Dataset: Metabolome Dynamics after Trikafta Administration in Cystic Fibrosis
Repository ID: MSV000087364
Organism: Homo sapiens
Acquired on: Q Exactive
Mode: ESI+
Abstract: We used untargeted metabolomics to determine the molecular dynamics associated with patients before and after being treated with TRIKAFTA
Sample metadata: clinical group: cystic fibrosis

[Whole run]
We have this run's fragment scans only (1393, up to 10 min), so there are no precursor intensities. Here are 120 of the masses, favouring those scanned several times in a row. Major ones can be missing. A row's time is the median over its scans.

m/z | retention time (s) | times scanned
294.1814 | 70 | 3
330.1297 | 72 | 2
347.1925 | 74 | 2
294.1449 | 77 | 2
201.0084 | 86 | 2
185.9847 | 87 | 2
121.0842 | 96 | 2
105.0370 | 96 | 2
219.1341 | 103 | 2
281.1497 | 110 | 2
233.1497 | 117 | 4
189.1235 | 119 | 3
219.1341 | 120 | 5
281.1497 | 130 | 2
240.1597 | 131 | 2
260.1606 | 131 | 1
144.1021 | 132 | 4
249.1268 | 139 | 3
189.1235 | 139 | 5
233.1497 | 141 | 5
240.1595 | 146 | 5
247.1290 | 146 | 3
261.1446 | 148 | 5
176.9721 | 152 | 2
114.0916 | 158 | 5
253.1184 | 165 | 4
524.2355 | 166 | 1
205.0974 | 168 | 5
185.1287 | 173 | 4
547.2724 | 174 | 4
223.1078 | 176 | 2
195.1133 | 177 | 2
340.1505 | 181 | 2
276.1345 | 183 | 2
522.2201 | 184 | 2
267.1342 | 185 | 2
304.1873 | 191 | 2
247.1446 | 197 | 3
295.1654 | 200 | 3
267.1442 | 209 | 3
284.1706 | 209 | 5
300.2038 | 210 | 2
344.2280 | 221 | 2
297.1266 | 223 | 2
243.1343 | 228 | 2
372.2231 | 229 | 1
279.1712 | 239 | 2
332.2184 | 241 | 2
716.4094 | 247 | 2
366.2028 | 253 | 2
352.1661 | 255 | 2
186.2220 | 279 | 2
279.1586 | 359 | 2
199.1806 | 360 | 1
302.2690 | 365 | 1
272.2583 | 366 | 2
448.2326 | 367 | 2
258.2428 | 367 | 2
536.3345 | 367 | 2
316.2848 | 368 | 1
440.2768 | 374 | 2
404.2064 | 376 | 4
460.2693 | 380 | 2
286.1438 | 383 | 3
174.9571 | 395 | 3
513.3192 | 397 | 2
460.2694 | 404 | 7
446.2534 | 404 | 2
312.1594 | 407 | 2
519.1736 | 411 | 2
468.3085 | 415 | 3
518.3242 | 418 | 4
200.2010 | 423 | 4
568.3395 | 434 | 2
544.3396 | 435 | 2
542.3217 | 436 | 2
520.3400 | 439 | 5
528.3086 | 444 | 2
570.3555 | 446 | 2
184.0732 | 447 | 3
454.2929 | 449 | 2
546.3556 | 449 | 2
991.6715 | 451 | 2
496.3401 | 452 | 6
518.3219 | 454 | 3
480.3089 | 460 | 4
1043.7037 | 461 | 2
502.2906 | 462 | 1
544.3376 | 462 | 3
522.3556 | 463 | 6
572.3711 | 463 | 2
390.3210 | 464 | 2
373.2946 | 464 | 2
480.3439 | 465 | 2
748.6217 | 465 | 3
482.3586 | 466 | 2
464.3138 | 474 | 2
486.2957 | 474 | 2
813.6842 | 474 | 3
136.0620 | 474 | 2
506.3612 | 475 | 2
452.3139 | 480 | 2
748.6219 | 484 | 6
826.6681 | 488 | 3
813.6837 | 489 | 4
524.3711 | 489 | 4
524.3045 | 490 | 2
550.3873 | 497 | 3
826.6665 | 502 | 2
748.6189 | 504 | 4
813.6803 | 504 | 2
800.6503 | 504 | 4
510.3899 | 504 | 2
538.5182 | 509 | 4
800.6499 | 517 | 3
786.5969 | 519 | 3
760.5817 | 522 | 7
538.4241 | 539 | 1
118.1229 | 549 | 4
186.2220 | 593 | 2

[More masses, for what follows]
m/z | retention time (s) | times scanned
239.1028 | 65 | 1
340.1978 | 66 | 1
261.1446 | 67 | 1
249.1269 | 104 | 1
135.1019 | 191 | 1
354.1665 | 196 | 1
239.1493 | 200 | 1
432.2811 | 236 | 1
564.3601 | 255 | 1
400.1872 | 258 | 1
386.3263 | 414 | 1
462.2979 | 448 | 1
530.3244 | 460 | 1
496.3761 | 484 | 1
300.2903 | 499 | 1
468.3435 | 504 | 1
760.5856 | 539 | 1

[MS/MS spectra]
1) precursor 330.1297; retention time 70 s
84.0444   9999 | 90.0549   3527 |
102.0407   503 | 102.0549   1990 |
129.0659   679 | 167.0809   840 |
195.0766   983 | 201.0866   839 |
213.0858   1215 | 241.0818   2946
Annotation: Tentatively Glu-Glu-Ala, CC(NC(=O)C(CCC(=O)O)NC(=O)C(N)CCC(=O)O)C(=O)O or a related isomer (C13H21N3O8, [M+H-H2O]+). Confidence 0.51.
Assigned peaks: 241.0818: C10H13N2O5+ | 201.0866: C8H13N2O4+ | 195.0766: C9H11N2O3+ | 167.0809: C8H11N2O2+ | 129.0659: C5H9N2O2+ | 102.0549: C4H8NO2+ | 90.0549: C3H8NO2+ | 84.0444: C4H6NO+
Structure candidates, most likely first: 0.33 Glu-Glu-Ala, CC(NC(=O)C(CCC(=O)O)NC(=O)C(N)CCC(=O)O)C(=O)O as [M+H-H2O]+ | 0.03 CC(NC(=O)C(CCC(=O)O)NC(=O)C1CCC(=O)N1)C(=O)O as [M+H]+ (in silico) | 0.64 not listed

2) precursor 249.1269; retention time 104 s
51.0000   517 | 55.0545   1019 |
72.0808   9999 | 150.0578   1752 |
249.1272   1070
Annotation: [M+H]+ of C10H20N2O3S; probably CSCCC(NC(=O)C(N)C(C)C)C(=O)O or a near isomer. Confidence 0.74. Class: Carboxylic acids and derivatives.
Assigned peaks: 249.1272: precursor | 150.0578: C5H12NO2S+ | 72.0808: C4H10N+ | 55.0545: C4H7+

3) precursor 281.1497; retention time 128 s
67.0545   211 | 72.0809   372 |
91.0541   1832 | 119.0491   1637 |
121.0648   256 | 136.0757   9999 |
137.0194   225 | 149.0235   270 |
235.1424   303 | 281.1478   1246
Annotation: [M+H]+, C14H20N2O4, CC(C)C(NC(=O)C(N)Cc1ccc(O)cc1)C(=O)O, Tyrosyl-Valine [level 2]. Class: Organic acids and derivatives / Carboxylic acids and derivatives.
Assigned peaks: 281.1478: precursor | 136.0757: C8H10NO+ tyrosine immonium | 121.0648: C8H9O+ | 119.0491: C8H7O+ | 91.0541: C7H7+ benzyl/tropylium | 72.0809: C4H10N+ valine immonium

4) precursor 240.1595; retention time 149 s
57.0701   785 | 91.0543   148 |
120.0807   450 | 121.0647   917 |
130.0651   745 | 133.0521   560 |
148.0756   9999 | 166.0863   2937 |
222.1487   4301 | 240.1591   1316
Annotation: Level 2: Salbutamol | C13H21NO3 | [M+H]+ | CC(C)(C)NCC(O)c1ccc(O)c(CO)c1. (Benzene and substituted derivatives).
Assigned peaks: 240.1591: precursor | 222.1487: C13H20NO2+ | 166.0863: C9H12NO2+ | 130.0651: C9H8N+ | 121.0647: C8H9O+ | 57.0701: C4H9+

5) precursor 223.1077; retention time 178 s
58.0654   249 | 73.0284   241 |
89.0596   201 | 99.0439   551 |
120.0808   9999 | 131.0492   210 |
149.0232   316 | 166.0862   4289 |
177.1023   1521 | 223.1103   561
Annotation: C11H14N2O3, seen as [M+H]+. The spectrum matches Glycyl-L-phenylalanine, NCC(=O)NC(Cc1ccccc1)C(=O)O (MSI level 2). Compound class: Organic acids and derivatives > Carboxylic acids and derivatives.
Assigned peaks: 223.1103: precursor | 177.1023: C10H13N2O+ | 166.0862: C9H12NO2+ | 131.0492: C9H7O+ | 120.0808: C8H10N+ phenylalanine immonium | 58.0654: C3H8N+

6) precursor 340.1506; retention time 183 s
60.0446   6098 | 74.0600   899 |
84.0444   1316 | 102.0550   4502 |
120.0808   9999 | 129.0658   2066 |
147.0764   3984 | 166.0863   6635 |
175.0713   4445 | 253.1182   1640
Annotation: Tentatively Ser-Ser-Phe, NC(CO)C(=O)NC(CO)C(=O)NC(Cc1ccccc1)C(=O)O or a related isomer (C15H21N3O6, [M+H]+). Confidence 0.62. Class: Polypeptides.
Assigned peaks: 253.1182: C12H17N2O4+ | 175.0713: C6H11N2O4+ | 166.0863: C9H12NO2+ | 147.0764: C5H11N2O3+ | 129.0658: C5H9N2O2+ | 120.0808: C8H10N+ | 102.0550: C4H8NO2+ | 84.0444: C4H6NO+ | 74.0600: C3H8NO+ | 60.0446: C2H6NO+

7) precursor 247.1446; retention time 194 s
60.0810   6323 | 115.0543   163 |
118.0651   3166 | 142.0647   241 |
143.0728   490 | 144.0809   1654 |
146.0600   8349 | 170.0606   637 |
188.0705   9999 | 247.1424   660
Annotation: C14H18N2O2, seen as [M+H]+. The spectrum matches Hypaphorine, c12ccccc1c(CC(C(=O)[O-])[N+](C)(C)C)c[nH]2 (MSI level 2). Class: Carboxylic acids and derivatives.
Assigned peaks: 247.1424: precursor | 188.0705: C11H10NO2+ | 170.0606: C11H8NO+ | 146.0600: C9H8NO+ | 144.0809: C10H10N+ | 142.0647: C10H8N+ | 118.0651: C8H8N+ | 115.0543: C9H7+ | 60.0810: C3H10N+ protonated trimethylamine

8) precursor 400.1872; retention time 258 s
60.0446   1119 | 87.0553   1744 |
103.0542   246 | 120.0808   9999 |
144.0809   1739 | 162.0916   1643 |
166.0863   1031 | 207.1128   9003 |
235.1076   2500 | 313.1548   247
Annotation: [M+H]+ of C21H25N3O5; probably Ser-Phe-Phe, NC(CO)C(=O)NC(Cc1ccccc1)C(=O)NC(Cc1ccccc1)C(=O)O or a near isomer. Confidence 0.78.
Assigned peaks: 235.1076: C12H15N2O3+ | 207.1128: C11H15N2O2+ | 166.0863: C9H12NO2+ | 162.0916: C10H12NO+ | 144.0809: C10H10N+ | 120.0808: C8H10N+ | 87.0553: C3H7N2O+ | 60.0446: C2H6NO+

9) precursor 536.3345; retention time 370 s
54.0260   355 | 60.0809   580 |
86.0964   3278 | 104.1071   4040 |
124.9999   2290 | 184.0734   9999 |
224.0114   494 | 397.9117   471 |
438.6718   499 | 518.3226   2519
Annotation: A weak lead: LPC 18:2;O, C26H50NO8P, [M+H]+. Confidence 0.94.
Assigned peaks: 518.3226: C26H49NO7P+ | 224.0114: C9H7NO4P+ | 184.0734: C5H15NO4P+ | 124.9999: C2H6O4P+ | 104.1071: C5H14NO+ | 86.0964: C5H12N+ | 60.0809: C3H10N+

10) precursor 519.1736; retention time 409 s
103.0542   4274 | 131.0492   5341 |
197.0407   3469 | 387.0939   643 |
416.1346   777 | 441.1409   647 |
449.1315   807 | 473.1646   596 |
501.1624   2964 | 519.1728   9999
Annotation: Neutral formula C26H25F3N2O6 ([M+H]+); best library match Tezacaftor metabolite M1, SMILES CC1(C)c2cc3cc(NC(=O)C4(c5ccc6c(c5)OC(F)(F)O6)CC4)c(F)cc3n2CC(CO)OC1O.
Assigned peaks: 519.1728: precursor | 501.1624: C26H24F3N2O5+ | 441.1409: C24H20F3N2O3+ | 416.1346: C22H19F3N2O3+• | 131.0492: C9H7O+ | 103.0542: C8H7+

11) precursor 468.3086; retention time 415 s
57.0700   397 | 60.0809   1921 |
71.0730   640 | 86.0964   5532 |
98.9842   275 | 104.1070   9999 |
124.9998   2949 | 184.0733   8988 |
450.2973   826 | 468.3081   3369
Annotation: LPC 14:0, C22H46NO7P, [M+H]+; lysophosphatidylcholine by its class-specific fragments.
Assigned peaks: 468.3081: precursor | 450.2973: C22H45NO6P+ | 184.0733: C5H15NO4P+ | 124.9998: C2H6O4P+ | 104.1070: C5H14NO+ | 86.0964: C5H12N+ | 60.0809: C3H10N+

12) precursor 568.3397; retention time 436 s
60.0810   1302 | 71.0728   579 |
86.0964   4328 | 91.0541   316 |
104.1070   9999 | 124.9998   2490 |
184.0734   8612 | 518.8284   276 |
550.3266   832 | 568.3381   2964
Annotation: LPC 22:6, C30H50NO7P, [M+H]+; lysophosphatidylcholine by its class-specific fragments.
Assigned peaks: 568.3381: precursor | 184.0734: C5H15NO4P+ | 124.9998: C2H6O4P+ | 104.1070: C5H14NO+ | 86.0964: C5H12N+ | 60.0810: C3H10N+

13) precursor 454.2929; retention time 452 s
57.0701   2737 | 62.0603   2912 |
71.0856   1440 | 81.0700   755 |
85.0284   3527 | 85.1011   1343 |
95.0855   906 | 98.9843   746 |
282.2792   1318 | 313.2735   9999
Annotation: LPE 16:0, C21H44NO7P, [M+H]+; lysophosphatidylethanolamine by its class-specific fragments.
Assigned peaks: 313.2735: C19H37O3+ | 282.2792: C18H36NO+ | 98.9843: H4O4P+ | 95.0855: C7H11+ | 85.1011: C6H13+ | 85.0284: C4H5O2+ | 81.0700: C6H9+ | 71.0856: C5H11+ | 62.0603: C2H8NO+ | 57.0701: C4H9+

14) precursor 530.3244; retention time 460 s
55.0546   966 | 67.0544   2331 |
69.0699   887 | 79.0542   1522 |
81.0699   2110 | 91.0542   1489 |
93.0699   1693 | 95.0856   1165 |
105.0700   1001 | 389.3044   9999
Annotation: Level 3: LPE 22:4 | C27H48NO7P | [M+H]+. The chain is known only by its carbons and double bonds.
Assigned peaks: 389.3044: C25H41O3+ | 105.0700: C8H9+ | 95.0856: C7H11+ | 93.0699: C7H9+ | 91.0542: C7H7+ | 81.0699: C6H9+ | 79.0542: C6H7+ | 69.0699: C5H9+ | 67.0544: C5H7+ | 55.0546: C4H7+

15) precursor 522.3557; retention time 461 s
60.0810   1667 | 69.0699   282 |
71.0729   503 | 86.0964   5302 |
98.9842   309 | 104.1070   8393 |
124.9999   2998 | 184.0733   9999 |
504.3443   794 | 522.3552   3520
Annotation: [M+H]+ of LPC 18:1, C26H52NO7P (rule-based lipid annotation). The chain is known only by its carbons and double bonds.
Assigned peaks: 522.3552: precursor | 504.3443: C26H51NO6P+ | 184.0733: C5H15NO4P+ | 124.9999: C2H6O4P+ | 104.1070: C5H14NO+ | 86.0964: C5H12N+ | 60.0810: C3H10N+

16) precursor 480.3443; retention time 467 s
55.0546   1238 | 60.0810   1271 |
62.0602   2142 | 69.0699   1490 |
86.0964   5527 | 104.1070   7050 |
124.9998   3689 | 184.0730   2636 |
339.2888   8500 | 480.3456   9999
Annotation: Level 3: C24H50NO6P | [M+H]+ | LPC O-16:1 or isomer. The chain is known only by its carbons and double bonds. Belongs to ether lysophosphatidylcholine.
Assigned peaks: 480.3456: precursor | 339.2888: C21H39O3+ | 184.0730: C5H15NO4P+ | 124.9998: C2H6O4P+ | 104.1070: C5H14NO+ | 86.0964: C5H12N+

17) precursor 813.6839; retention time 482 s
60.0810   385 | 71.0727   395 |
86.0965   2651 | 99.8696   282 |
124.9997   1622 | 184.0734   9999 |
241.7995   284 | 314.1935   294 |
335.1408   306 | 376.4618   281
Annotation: Fragments are those of a sphingomyelin. Mass fits SM 42:2;O2, C47H93N2O6P, as [M+H]+.
Assigned peaks: 184.0734: C5H15NO4P+ | 124.9997: C2H6O4P+ | 86.0965: C5H12N+

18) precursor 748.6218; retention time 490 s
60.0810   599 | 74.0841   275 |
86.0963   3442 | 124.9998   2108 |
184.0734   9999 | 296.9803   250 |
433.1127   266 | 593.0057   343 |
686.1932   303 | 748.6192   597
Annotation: Lipid: PC O-34:0 (C42H86NO7P, [M+H]+).
Assigned peaks: 748.6192: precursor | 184.0734: C5H15NO4P+ | 124.9998: C2H6O4P+ | 86.0963: C5H12N+ | 60.0810: C3H10N+

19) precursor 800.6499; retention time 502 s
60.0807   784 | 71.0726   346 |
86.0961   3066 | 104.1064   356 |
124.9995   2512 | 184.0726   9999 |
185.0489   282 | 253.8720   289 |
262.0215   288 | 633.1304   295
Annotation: ether phosphatidylcholine; PC O-38:2; C46H90NO7P; [M+H]+.
Assigned peaks: 184.0726: C5H15NO4P+ | 124.9995: C2H6O4P+ | 86.0961: C5H12N+ | 60.0807: C3H10N+

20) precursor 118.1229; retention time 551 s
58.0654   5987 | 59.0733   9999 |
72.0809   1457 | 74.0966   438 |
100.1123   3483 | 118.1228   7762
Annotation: [M+H]+ of C6H15NO, probably N,N-Diethylethanolamine, CCN(CC)CCO. Confidence 0.85. Class: Organonitrogen compounds.
Assigned peaks: 118.1228: precursor | 100.1123: C6H14N+ | 74.0966: C4H12N+ | 72.0809: C4H10N+ | 58.0654: C3H8N+
Structure candidates for C6H15NO [M+H]+, most likely first: 0.85 N,N-Diethylethanolamine, CCN(CC)CCO | 0.15 not listed

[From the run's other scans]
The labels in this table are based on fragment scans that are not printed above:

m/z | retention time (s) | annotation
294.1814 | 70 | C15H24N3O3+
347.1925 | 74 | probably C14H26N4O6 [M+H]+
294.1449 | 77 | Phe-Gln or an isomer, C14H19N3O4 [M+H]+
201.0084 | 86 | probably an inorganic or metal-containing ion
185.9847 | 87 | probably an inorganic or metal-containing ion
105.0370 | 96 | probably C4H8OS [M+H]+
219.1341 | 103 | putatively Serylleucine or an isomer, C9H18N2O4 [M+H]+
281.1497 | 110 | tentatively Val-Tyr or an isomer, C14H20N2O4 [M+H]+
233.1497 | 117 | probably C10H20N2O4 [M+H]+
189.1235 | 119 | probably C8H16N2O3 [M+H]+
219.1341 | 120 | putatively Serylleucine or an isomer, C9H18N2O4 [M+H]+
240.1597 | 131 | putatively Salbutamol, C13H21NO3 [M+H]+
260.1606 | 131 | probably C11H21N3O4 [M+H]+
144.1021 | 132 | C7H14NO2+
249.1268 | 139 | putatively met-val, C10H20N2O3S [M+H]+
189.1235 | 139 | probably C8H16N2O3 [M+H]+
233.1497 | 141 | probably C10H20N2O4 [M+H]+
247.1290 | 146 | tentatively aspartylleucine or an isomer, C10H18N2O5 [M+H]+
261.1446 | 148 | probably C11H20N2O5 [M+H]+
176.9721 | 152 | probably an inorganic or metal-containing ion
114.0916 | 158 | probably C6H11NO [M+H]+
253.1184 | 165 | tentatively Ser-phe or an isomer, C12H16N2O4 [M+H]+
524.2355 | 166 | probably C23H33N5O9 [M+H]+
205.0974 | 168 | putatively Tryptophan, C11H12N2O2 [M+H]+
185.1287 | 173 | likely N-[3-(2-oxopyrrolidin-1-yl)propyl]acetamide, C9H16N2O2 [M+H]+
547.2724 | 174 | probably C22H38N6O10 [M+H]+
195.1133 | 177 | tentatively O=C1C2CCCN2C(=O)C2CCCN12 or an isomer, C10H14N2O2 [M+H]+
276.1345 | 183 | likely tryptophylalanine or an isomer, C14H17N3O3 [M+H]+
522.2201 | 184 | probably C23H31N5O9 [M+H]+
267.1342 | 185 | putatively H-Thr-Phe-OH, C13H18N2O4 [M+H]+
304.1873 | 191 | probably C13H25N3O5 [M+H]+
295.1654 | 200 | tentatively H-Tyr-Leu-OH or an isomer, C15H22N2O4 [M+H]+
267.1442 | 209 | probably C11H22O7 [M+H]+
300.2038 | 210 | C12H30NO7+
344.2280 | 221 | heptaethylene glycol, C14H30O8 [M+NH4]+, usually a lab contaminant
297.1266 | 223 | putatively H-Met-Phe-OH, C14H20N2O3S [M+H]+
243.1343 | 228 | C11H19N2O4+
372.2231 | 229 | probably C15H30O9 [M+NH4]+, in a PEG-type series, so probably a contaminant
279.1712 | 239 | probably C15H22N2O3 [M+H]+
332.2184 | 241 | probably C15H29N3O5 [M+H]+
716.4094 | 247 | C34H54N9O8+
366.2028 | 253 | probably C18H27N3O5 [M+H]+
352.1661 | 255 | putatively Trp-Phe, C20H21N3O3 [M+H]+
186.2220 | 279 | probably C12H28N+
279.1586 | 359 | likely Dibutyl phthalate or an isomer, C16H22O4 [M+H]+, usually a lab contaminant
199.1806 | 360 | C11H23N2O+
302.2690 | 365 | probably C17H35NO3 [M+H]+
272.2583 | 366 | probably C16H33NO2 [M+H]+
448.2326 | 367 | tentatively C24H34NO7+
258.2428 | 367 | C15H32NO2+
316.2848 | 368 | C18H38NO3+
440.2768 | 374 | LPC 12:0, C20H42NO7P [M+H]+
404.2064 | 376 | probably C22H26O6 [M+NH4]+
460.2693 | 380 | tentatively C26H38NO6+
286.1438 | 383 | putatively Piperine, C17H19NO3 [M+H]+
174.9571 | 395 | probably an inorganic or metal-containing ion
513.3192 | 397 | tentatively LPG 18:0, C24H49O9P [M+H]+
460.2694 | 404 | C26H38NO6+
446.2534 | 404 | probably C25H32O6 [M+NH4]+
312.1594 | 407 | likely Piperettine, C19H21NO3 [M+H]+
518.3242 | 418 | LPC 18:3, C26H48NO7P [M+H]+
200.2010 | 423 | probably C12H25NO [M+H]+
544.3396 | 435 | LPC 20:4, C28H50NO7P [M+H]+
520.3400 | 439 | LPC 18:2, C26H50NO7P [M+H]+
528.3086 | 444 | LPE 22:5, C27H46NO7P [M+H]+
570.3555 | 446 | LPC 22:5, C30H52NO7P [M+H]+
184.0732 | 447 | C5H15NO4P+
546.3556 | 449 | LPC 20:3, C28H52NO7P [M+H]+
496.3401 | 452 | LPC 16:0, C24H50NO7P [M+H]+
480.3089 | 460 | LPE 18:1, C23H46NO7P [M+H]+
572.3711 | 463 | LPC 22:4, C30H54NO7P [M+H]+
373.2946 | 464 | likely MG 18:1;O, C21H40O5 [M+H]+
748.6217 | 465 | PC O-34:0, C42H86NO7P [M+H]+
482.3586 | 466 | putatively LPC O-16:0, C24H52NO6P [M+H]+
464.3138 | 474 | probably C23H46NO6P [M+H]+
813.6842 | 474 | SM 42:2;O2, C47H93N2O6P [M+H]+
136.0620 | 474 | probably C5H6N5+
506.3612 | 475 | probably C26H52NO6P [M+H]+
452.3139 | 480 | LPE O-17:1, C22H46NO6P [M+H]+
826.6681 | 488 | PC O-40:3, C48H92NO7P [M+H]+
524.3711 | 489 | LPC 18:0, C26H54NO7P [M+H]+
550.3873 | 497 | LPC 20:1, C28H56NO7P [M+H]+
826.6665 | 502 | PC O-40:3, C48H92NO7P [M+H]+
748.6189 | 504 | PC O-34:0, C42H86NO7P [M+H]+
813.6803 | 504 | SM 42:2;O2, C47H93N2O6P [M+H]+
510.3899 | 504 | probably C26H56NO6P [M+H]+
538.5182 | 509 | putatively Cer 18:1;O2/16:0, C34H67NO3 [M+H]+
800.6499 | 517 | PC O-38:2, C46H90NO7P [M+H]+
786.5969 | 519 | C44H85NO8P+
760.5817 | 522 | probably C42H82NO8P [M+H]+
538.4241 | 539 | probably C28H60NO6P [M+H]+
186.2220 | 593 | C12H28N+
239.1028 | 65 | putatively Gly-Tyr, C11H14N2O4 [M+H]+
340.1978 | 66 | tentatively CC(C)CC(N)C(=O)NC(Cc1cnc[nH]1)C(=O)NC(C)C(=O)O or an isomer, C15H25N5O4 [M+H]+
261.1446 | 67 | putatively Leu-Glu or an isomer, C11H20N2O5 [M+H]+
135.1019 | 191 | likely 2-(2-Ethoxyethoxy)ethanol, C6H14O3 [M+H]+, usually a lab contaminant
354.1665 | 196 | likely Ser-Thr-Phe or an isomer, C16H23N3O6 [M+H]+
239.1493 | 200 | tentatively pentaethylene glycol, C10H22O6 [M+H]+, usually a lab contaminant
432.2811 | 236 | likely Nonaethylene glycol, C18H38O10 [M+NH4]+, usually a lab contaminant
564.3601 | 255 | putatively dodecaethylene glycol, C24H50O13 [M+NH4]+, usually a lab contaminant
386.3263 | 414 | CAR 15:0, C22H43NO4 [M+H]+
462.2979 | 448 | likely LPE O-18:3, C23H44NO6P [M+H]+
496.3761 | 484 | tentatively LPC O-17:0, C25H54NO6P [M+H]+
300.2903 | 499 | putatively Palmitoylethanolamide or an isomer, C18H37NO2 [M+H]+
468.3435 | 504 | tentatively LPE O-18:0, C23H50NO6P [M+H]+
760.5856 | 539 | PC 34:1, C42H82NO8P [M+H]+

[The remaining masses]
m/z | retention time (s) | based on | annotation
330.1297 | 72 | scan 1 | tentatively Glu-Glu-Ala or an isomer, C13H21N3O8 [M+H-H2O]+
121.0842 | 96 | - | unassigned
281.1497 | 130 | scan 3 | putatively Tyrosyl-Valine, C14H20N2O4 [M+H]+
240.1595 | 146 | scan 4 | putatively Salbutamol, C13H21NO3 [M+H]+
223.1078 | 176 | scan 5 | putatively Glycyl-L-phenylalanine, C11H14N2O3 [M+H]+
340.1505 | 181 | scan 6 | tentatively Ser-Ser-Phe or an isomer, C15H21N3O6 [M+H]+
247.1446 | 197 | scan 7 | putatively Hypaphorine, C14H18N2O2 [M+H]+
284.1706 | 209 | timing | probably [M+NH4]+ of the molecule that gives 267.1442 (C11H22O7)
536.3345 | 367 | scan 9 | tentatively LPC 18:2;O, C26H50NO8P [M+H]+
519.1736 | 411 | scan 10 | putatively Tezacaftor metabolite M1, C26H25F3N2O6 [M+H]+
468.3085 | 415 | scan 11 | LPC 14:0, C22H46NO7P [M+H]+
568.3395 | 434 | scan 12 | LPC 22:6, C30H50NO7P [M+H]+
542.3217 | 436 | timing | probably [M+Na]+ of the molecule that gives 520.3400 (LPC 18:2)
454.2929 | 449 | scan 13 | LPE 16:0, C21H44NO7P [M+H]+
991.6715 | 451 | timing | probably [2M+H]+ of the molecule that gives 496.3401 (LPC 16:0)
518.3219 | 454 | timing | probably [M+Na]+ of the molecule that gives 496.3401 (LPC 16:0)
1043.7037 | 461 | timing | probably [2M+H]+ of the molecule that gives 522.3556 (LPC 18:1)
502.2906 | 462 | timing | probably [M+Na]+ of the molecule that gives 480.3089 (LPE 18:1)
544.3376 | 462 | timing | probably [M+Na]+ of the molecule that gives 522.3556 (LPC 18:1)
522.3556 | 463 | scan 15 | LPC 18:1, C26H52NO7P [M+H]+
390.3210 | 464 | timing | probably [M+NH4]+ of the molecule that gives 373.2946 (likely MG 18:1;O)
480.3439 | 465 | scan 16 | tentatively LPC O-16:1 or an isomer, C24H50NO6P [M+H]+
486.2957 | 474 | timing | probably [M+Na]+ of the molecule that gives 464.3138 (C23H46NO6P)
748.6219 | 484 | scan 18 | PC O-34:0, C42H86NO7P [M+H]+
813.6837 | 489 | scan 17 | SM 42:2;O2, C47H93N2O6P [M+H]+
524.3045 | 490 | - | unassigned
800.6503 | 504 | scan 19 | PC O-38:2, C46H90NO7P [M+H]+
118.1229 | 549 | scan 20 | likely N,N-Diethylethanolamine, C6H15NO [M+H]+, usually a lab contaminant
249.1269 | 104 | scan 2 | likely CSCCC(NC(=O)C(N)C(C)C)C(=O)O or an isomer, C10H20N2O3S [M+H]+
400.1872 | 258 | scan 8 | likely Ser-Phe-Phe or an isomer, C21H25N3O5 [M+H]+
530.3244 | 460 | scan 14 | LPE 22:4, C27H48NO7P [M+H]+

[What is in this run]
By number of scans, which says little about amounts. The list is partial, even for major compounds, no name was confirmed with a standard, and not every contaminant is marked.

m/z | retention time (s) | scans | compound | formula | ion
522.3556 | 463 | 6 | LPC 18:1 | C26H52NO7P | [M+H]+
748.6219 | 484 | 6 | PC O-34:0 | C42H86NO7P | [M+H]+
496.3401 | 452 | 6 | LPC 16:0 | C24H50NO7P | [M+H]+
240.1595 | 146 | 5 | putatively Salbutamol | C13H21NO3 | [M+H]+
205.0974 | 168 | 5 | putatively Tryptophan | C11H12N2O2 | [M+H]+
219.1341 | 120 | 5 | putatively Serylleucine or an isomer | C9H18N2O4 | [M+H]+
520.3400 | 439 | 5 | LPC 18:2 | C26H50NO7P | [M+H]+
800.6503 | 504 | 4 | PC O-38:2 | C46H90NO7P | [M+H]+
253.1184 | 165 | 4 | tentatively Ser-phe or an isomer | C12H16N2O4 | [M+H]+
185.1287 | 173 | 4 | likely N-[3-(2-oxopyrrolidin-1-yl)propyl]acetamide | C9H16N2O2 | [M+H]+
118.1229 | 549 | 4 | likely N,N-Diethylethanolamine, usually a lab contaminant | C6H15NO | [M+H]+
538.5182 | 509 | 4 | putatively Cer 18:1;O2/16:0 | C34H67NO3 | [M+H]+
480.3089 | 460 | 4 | LPE 18:1 | C23H46NO7P | [M+H]+
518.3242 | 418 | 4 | LPC 18:3 | C26H48NO7P | [M+H]+
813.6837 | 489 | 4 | SM 42:2;O2 | C47H93N2O6P | [M+H]+
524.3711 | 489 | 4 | LPC 18:0 | C26H54NO7P | [M+H]+
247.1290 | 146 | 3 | tentatively aspartylleucine or an isomer | C10H18N2O5 | [M+H]+
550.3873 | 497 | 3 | LPC 20:1 | C28H56NO7P | [M+H]+
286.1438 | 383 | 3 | putatively Piperine | C17H19NO3 | [M+H]+
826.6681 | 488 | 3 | PC O-40:3 | C48H92NO7P | [M+H]+
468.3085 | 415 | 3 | LPC 14:0 | C22H46NO7P | [M+H]+
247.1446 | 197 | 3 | putatively Hypaphorine | C14H18N2O2 | [M+H]+
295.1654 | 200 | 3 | tentatively H-Tyr-Leu-OH or an isomer | C15H22N2O4 | [M+H]+
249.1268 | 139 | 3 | putatively met-val | C10H20N2O3S | [M+H]+
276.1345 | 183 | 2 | likely tryptophylalanine or an isomer | C14H17N3O3 | [M+H]+
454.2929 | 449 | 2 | LPE 16:0 | C21H44NO7P | [M+H]+
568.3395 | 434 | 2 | LPC 22:6 | C30H50NO7P | [M+H]+
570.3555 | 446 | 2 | LPC 22:5 | C30H52NO7P | [M+H]+
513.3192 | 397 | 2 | tentatively LPG 18:0 | C24H49O9P | [M+H]+
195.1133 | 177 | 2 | tentatively O=C1C2CCCN2C(=O)C2CCCN12 or an isomer | C10H14N2O2 | [M+H]+
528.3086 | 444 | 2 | LPE 22:5 | C27H46NO7P | [M+H]+
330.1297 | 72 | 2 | tentatively Glu-Glu-Ala or an isomer | C13H21N3O8 | [M+H-H2O]+
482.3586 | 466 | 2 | putatively LPC O-16:0 | C24H52NO6P | [M+H]+
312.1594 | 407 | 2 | likely Piperettine | C19H21NO3 | [M+H]+
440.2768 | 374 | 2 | LPC 12:0 | C20H42NO7P | [M+H]+
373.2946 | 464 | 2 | likely MG 18:1;O | C21H40O5 | [M+H]+
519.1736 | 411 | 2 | putatively Tezacaftor metabolite M1 | C26H25F3N2O6 | [M+H]+
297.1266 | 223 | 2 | putatively H-Met-Phe-OH | C14H20N2O3S | [M+H]+
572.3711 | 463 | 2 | LPC 22:4 | C30H54NO7P | [M+H]+
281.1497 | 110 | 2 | tentatively Val-Tyr or an isomer | C14H20N2O4 | [M+H]+
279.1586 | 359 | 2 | likely Dibutyl phthalate or an isomer, usually a lab contaminant | C16H22O4 | [M+H]+
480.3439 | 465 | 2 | tentatively LPC O-16:1 or an isomer | C24H50NO6P | [M+H]+
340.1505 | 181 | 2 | tentatively Ser-Ser-Phe or an isomer | C15H21N3O6 | [M+H]+
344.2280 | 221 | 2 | heptaethylene glycol, usually a lab contaminant | C14H30O8 | [M+NH4]+
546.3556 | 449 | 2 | LPC 20:3 | C28H52NO7P | [M+H]+
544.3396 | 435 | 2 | LPC 20:4 | C28H50NO7P | [M+H]+
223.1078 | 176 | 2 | putatively Glycyl-L-phenylalanine | C11H14N2O3 | [M+H]+
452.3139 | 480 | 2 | LPE O-17:1 | C22H46NO6P | [M+H]+
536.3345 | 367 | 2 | tentatively LPC 18:2;O | C26H50NO8P | [M+H]+
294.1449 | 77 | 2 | Phe-Gln or an isomer | C14H19N3O4 | [M+H]+
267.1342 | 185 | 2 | putatively H-Thr-Phe-OH | C13H18N2O4 | [M+H]+
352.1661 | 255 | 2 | putatively Trp-Phe | C20H21N3O3 | [M+H]+
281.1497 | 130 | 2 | putatively Tyrosyl-Valine | C14H20N2O4 | [M+H]+
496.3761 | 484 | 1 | tentatively LPC O-17:0 | C25H54NO6P | [M+H]+
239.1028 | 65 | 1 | putatively Gly-Tyr | C11H14N2O4 | [M+H]+
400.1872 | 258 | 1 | likely Ser-Phe-Phe or an isomer | C21H25N3O5 | [M+H]+
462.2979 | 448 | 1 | likely LPE O-18:3 | C23H44NO6P | [M+H]+
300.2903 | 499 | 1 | putatively Palmitoylethanolamide or an isomer | C18H37NO2 | [M+H]+
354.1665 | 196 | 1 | likely Ser-Thr-Phe or an isomer | C16H23N3O6 | [M+H]+
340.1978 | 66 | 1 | tentatively CC(C)CC(N)C(=O)NC(Cc1cnc[nH]1)C(=O)NC(C)C(=O)O or an isomer | C15H25N5O4 | [M+H]+
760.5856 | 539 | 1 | PC 34:1 | C42H82NO8P | [M+H]+
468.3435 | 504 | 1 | tentatively LPE O-18:0 | C23H50NO6P | [M+H]+
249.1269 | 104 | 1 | likely CSCCC(NC(=O)C(N)C(C)C)C(=O)O or an isomer | C10H20N2O3S | [M+H]+
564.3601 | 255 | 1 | putatively dodecaethylene glycol, usually a lab contaminant | C24H50O13 | [M+NH4]+
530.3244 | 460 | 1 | LPE 22:4 | C27H48NO7P | [M+H]+
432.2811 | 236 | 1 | likely Nonaethylene glycol, usually a lab contaminant | C18H38O10 | [M+NH4]+
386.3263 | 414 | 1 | CAR 15:0 | C22H43NO4 | [M+H]+
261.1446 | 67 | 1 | putatively Leu-Glu or an isomer | C11H20N2O5 | [M+H]+
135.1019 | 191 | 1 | likely 2-(2-Ethoxyethoxy)ethanol, usually a lab contaminant | C6H14O3 | [M+H]+
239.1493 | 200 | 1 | tentatively pentaethylene glycol, usually a lab contaminant | C10H22O6 | [M+H]+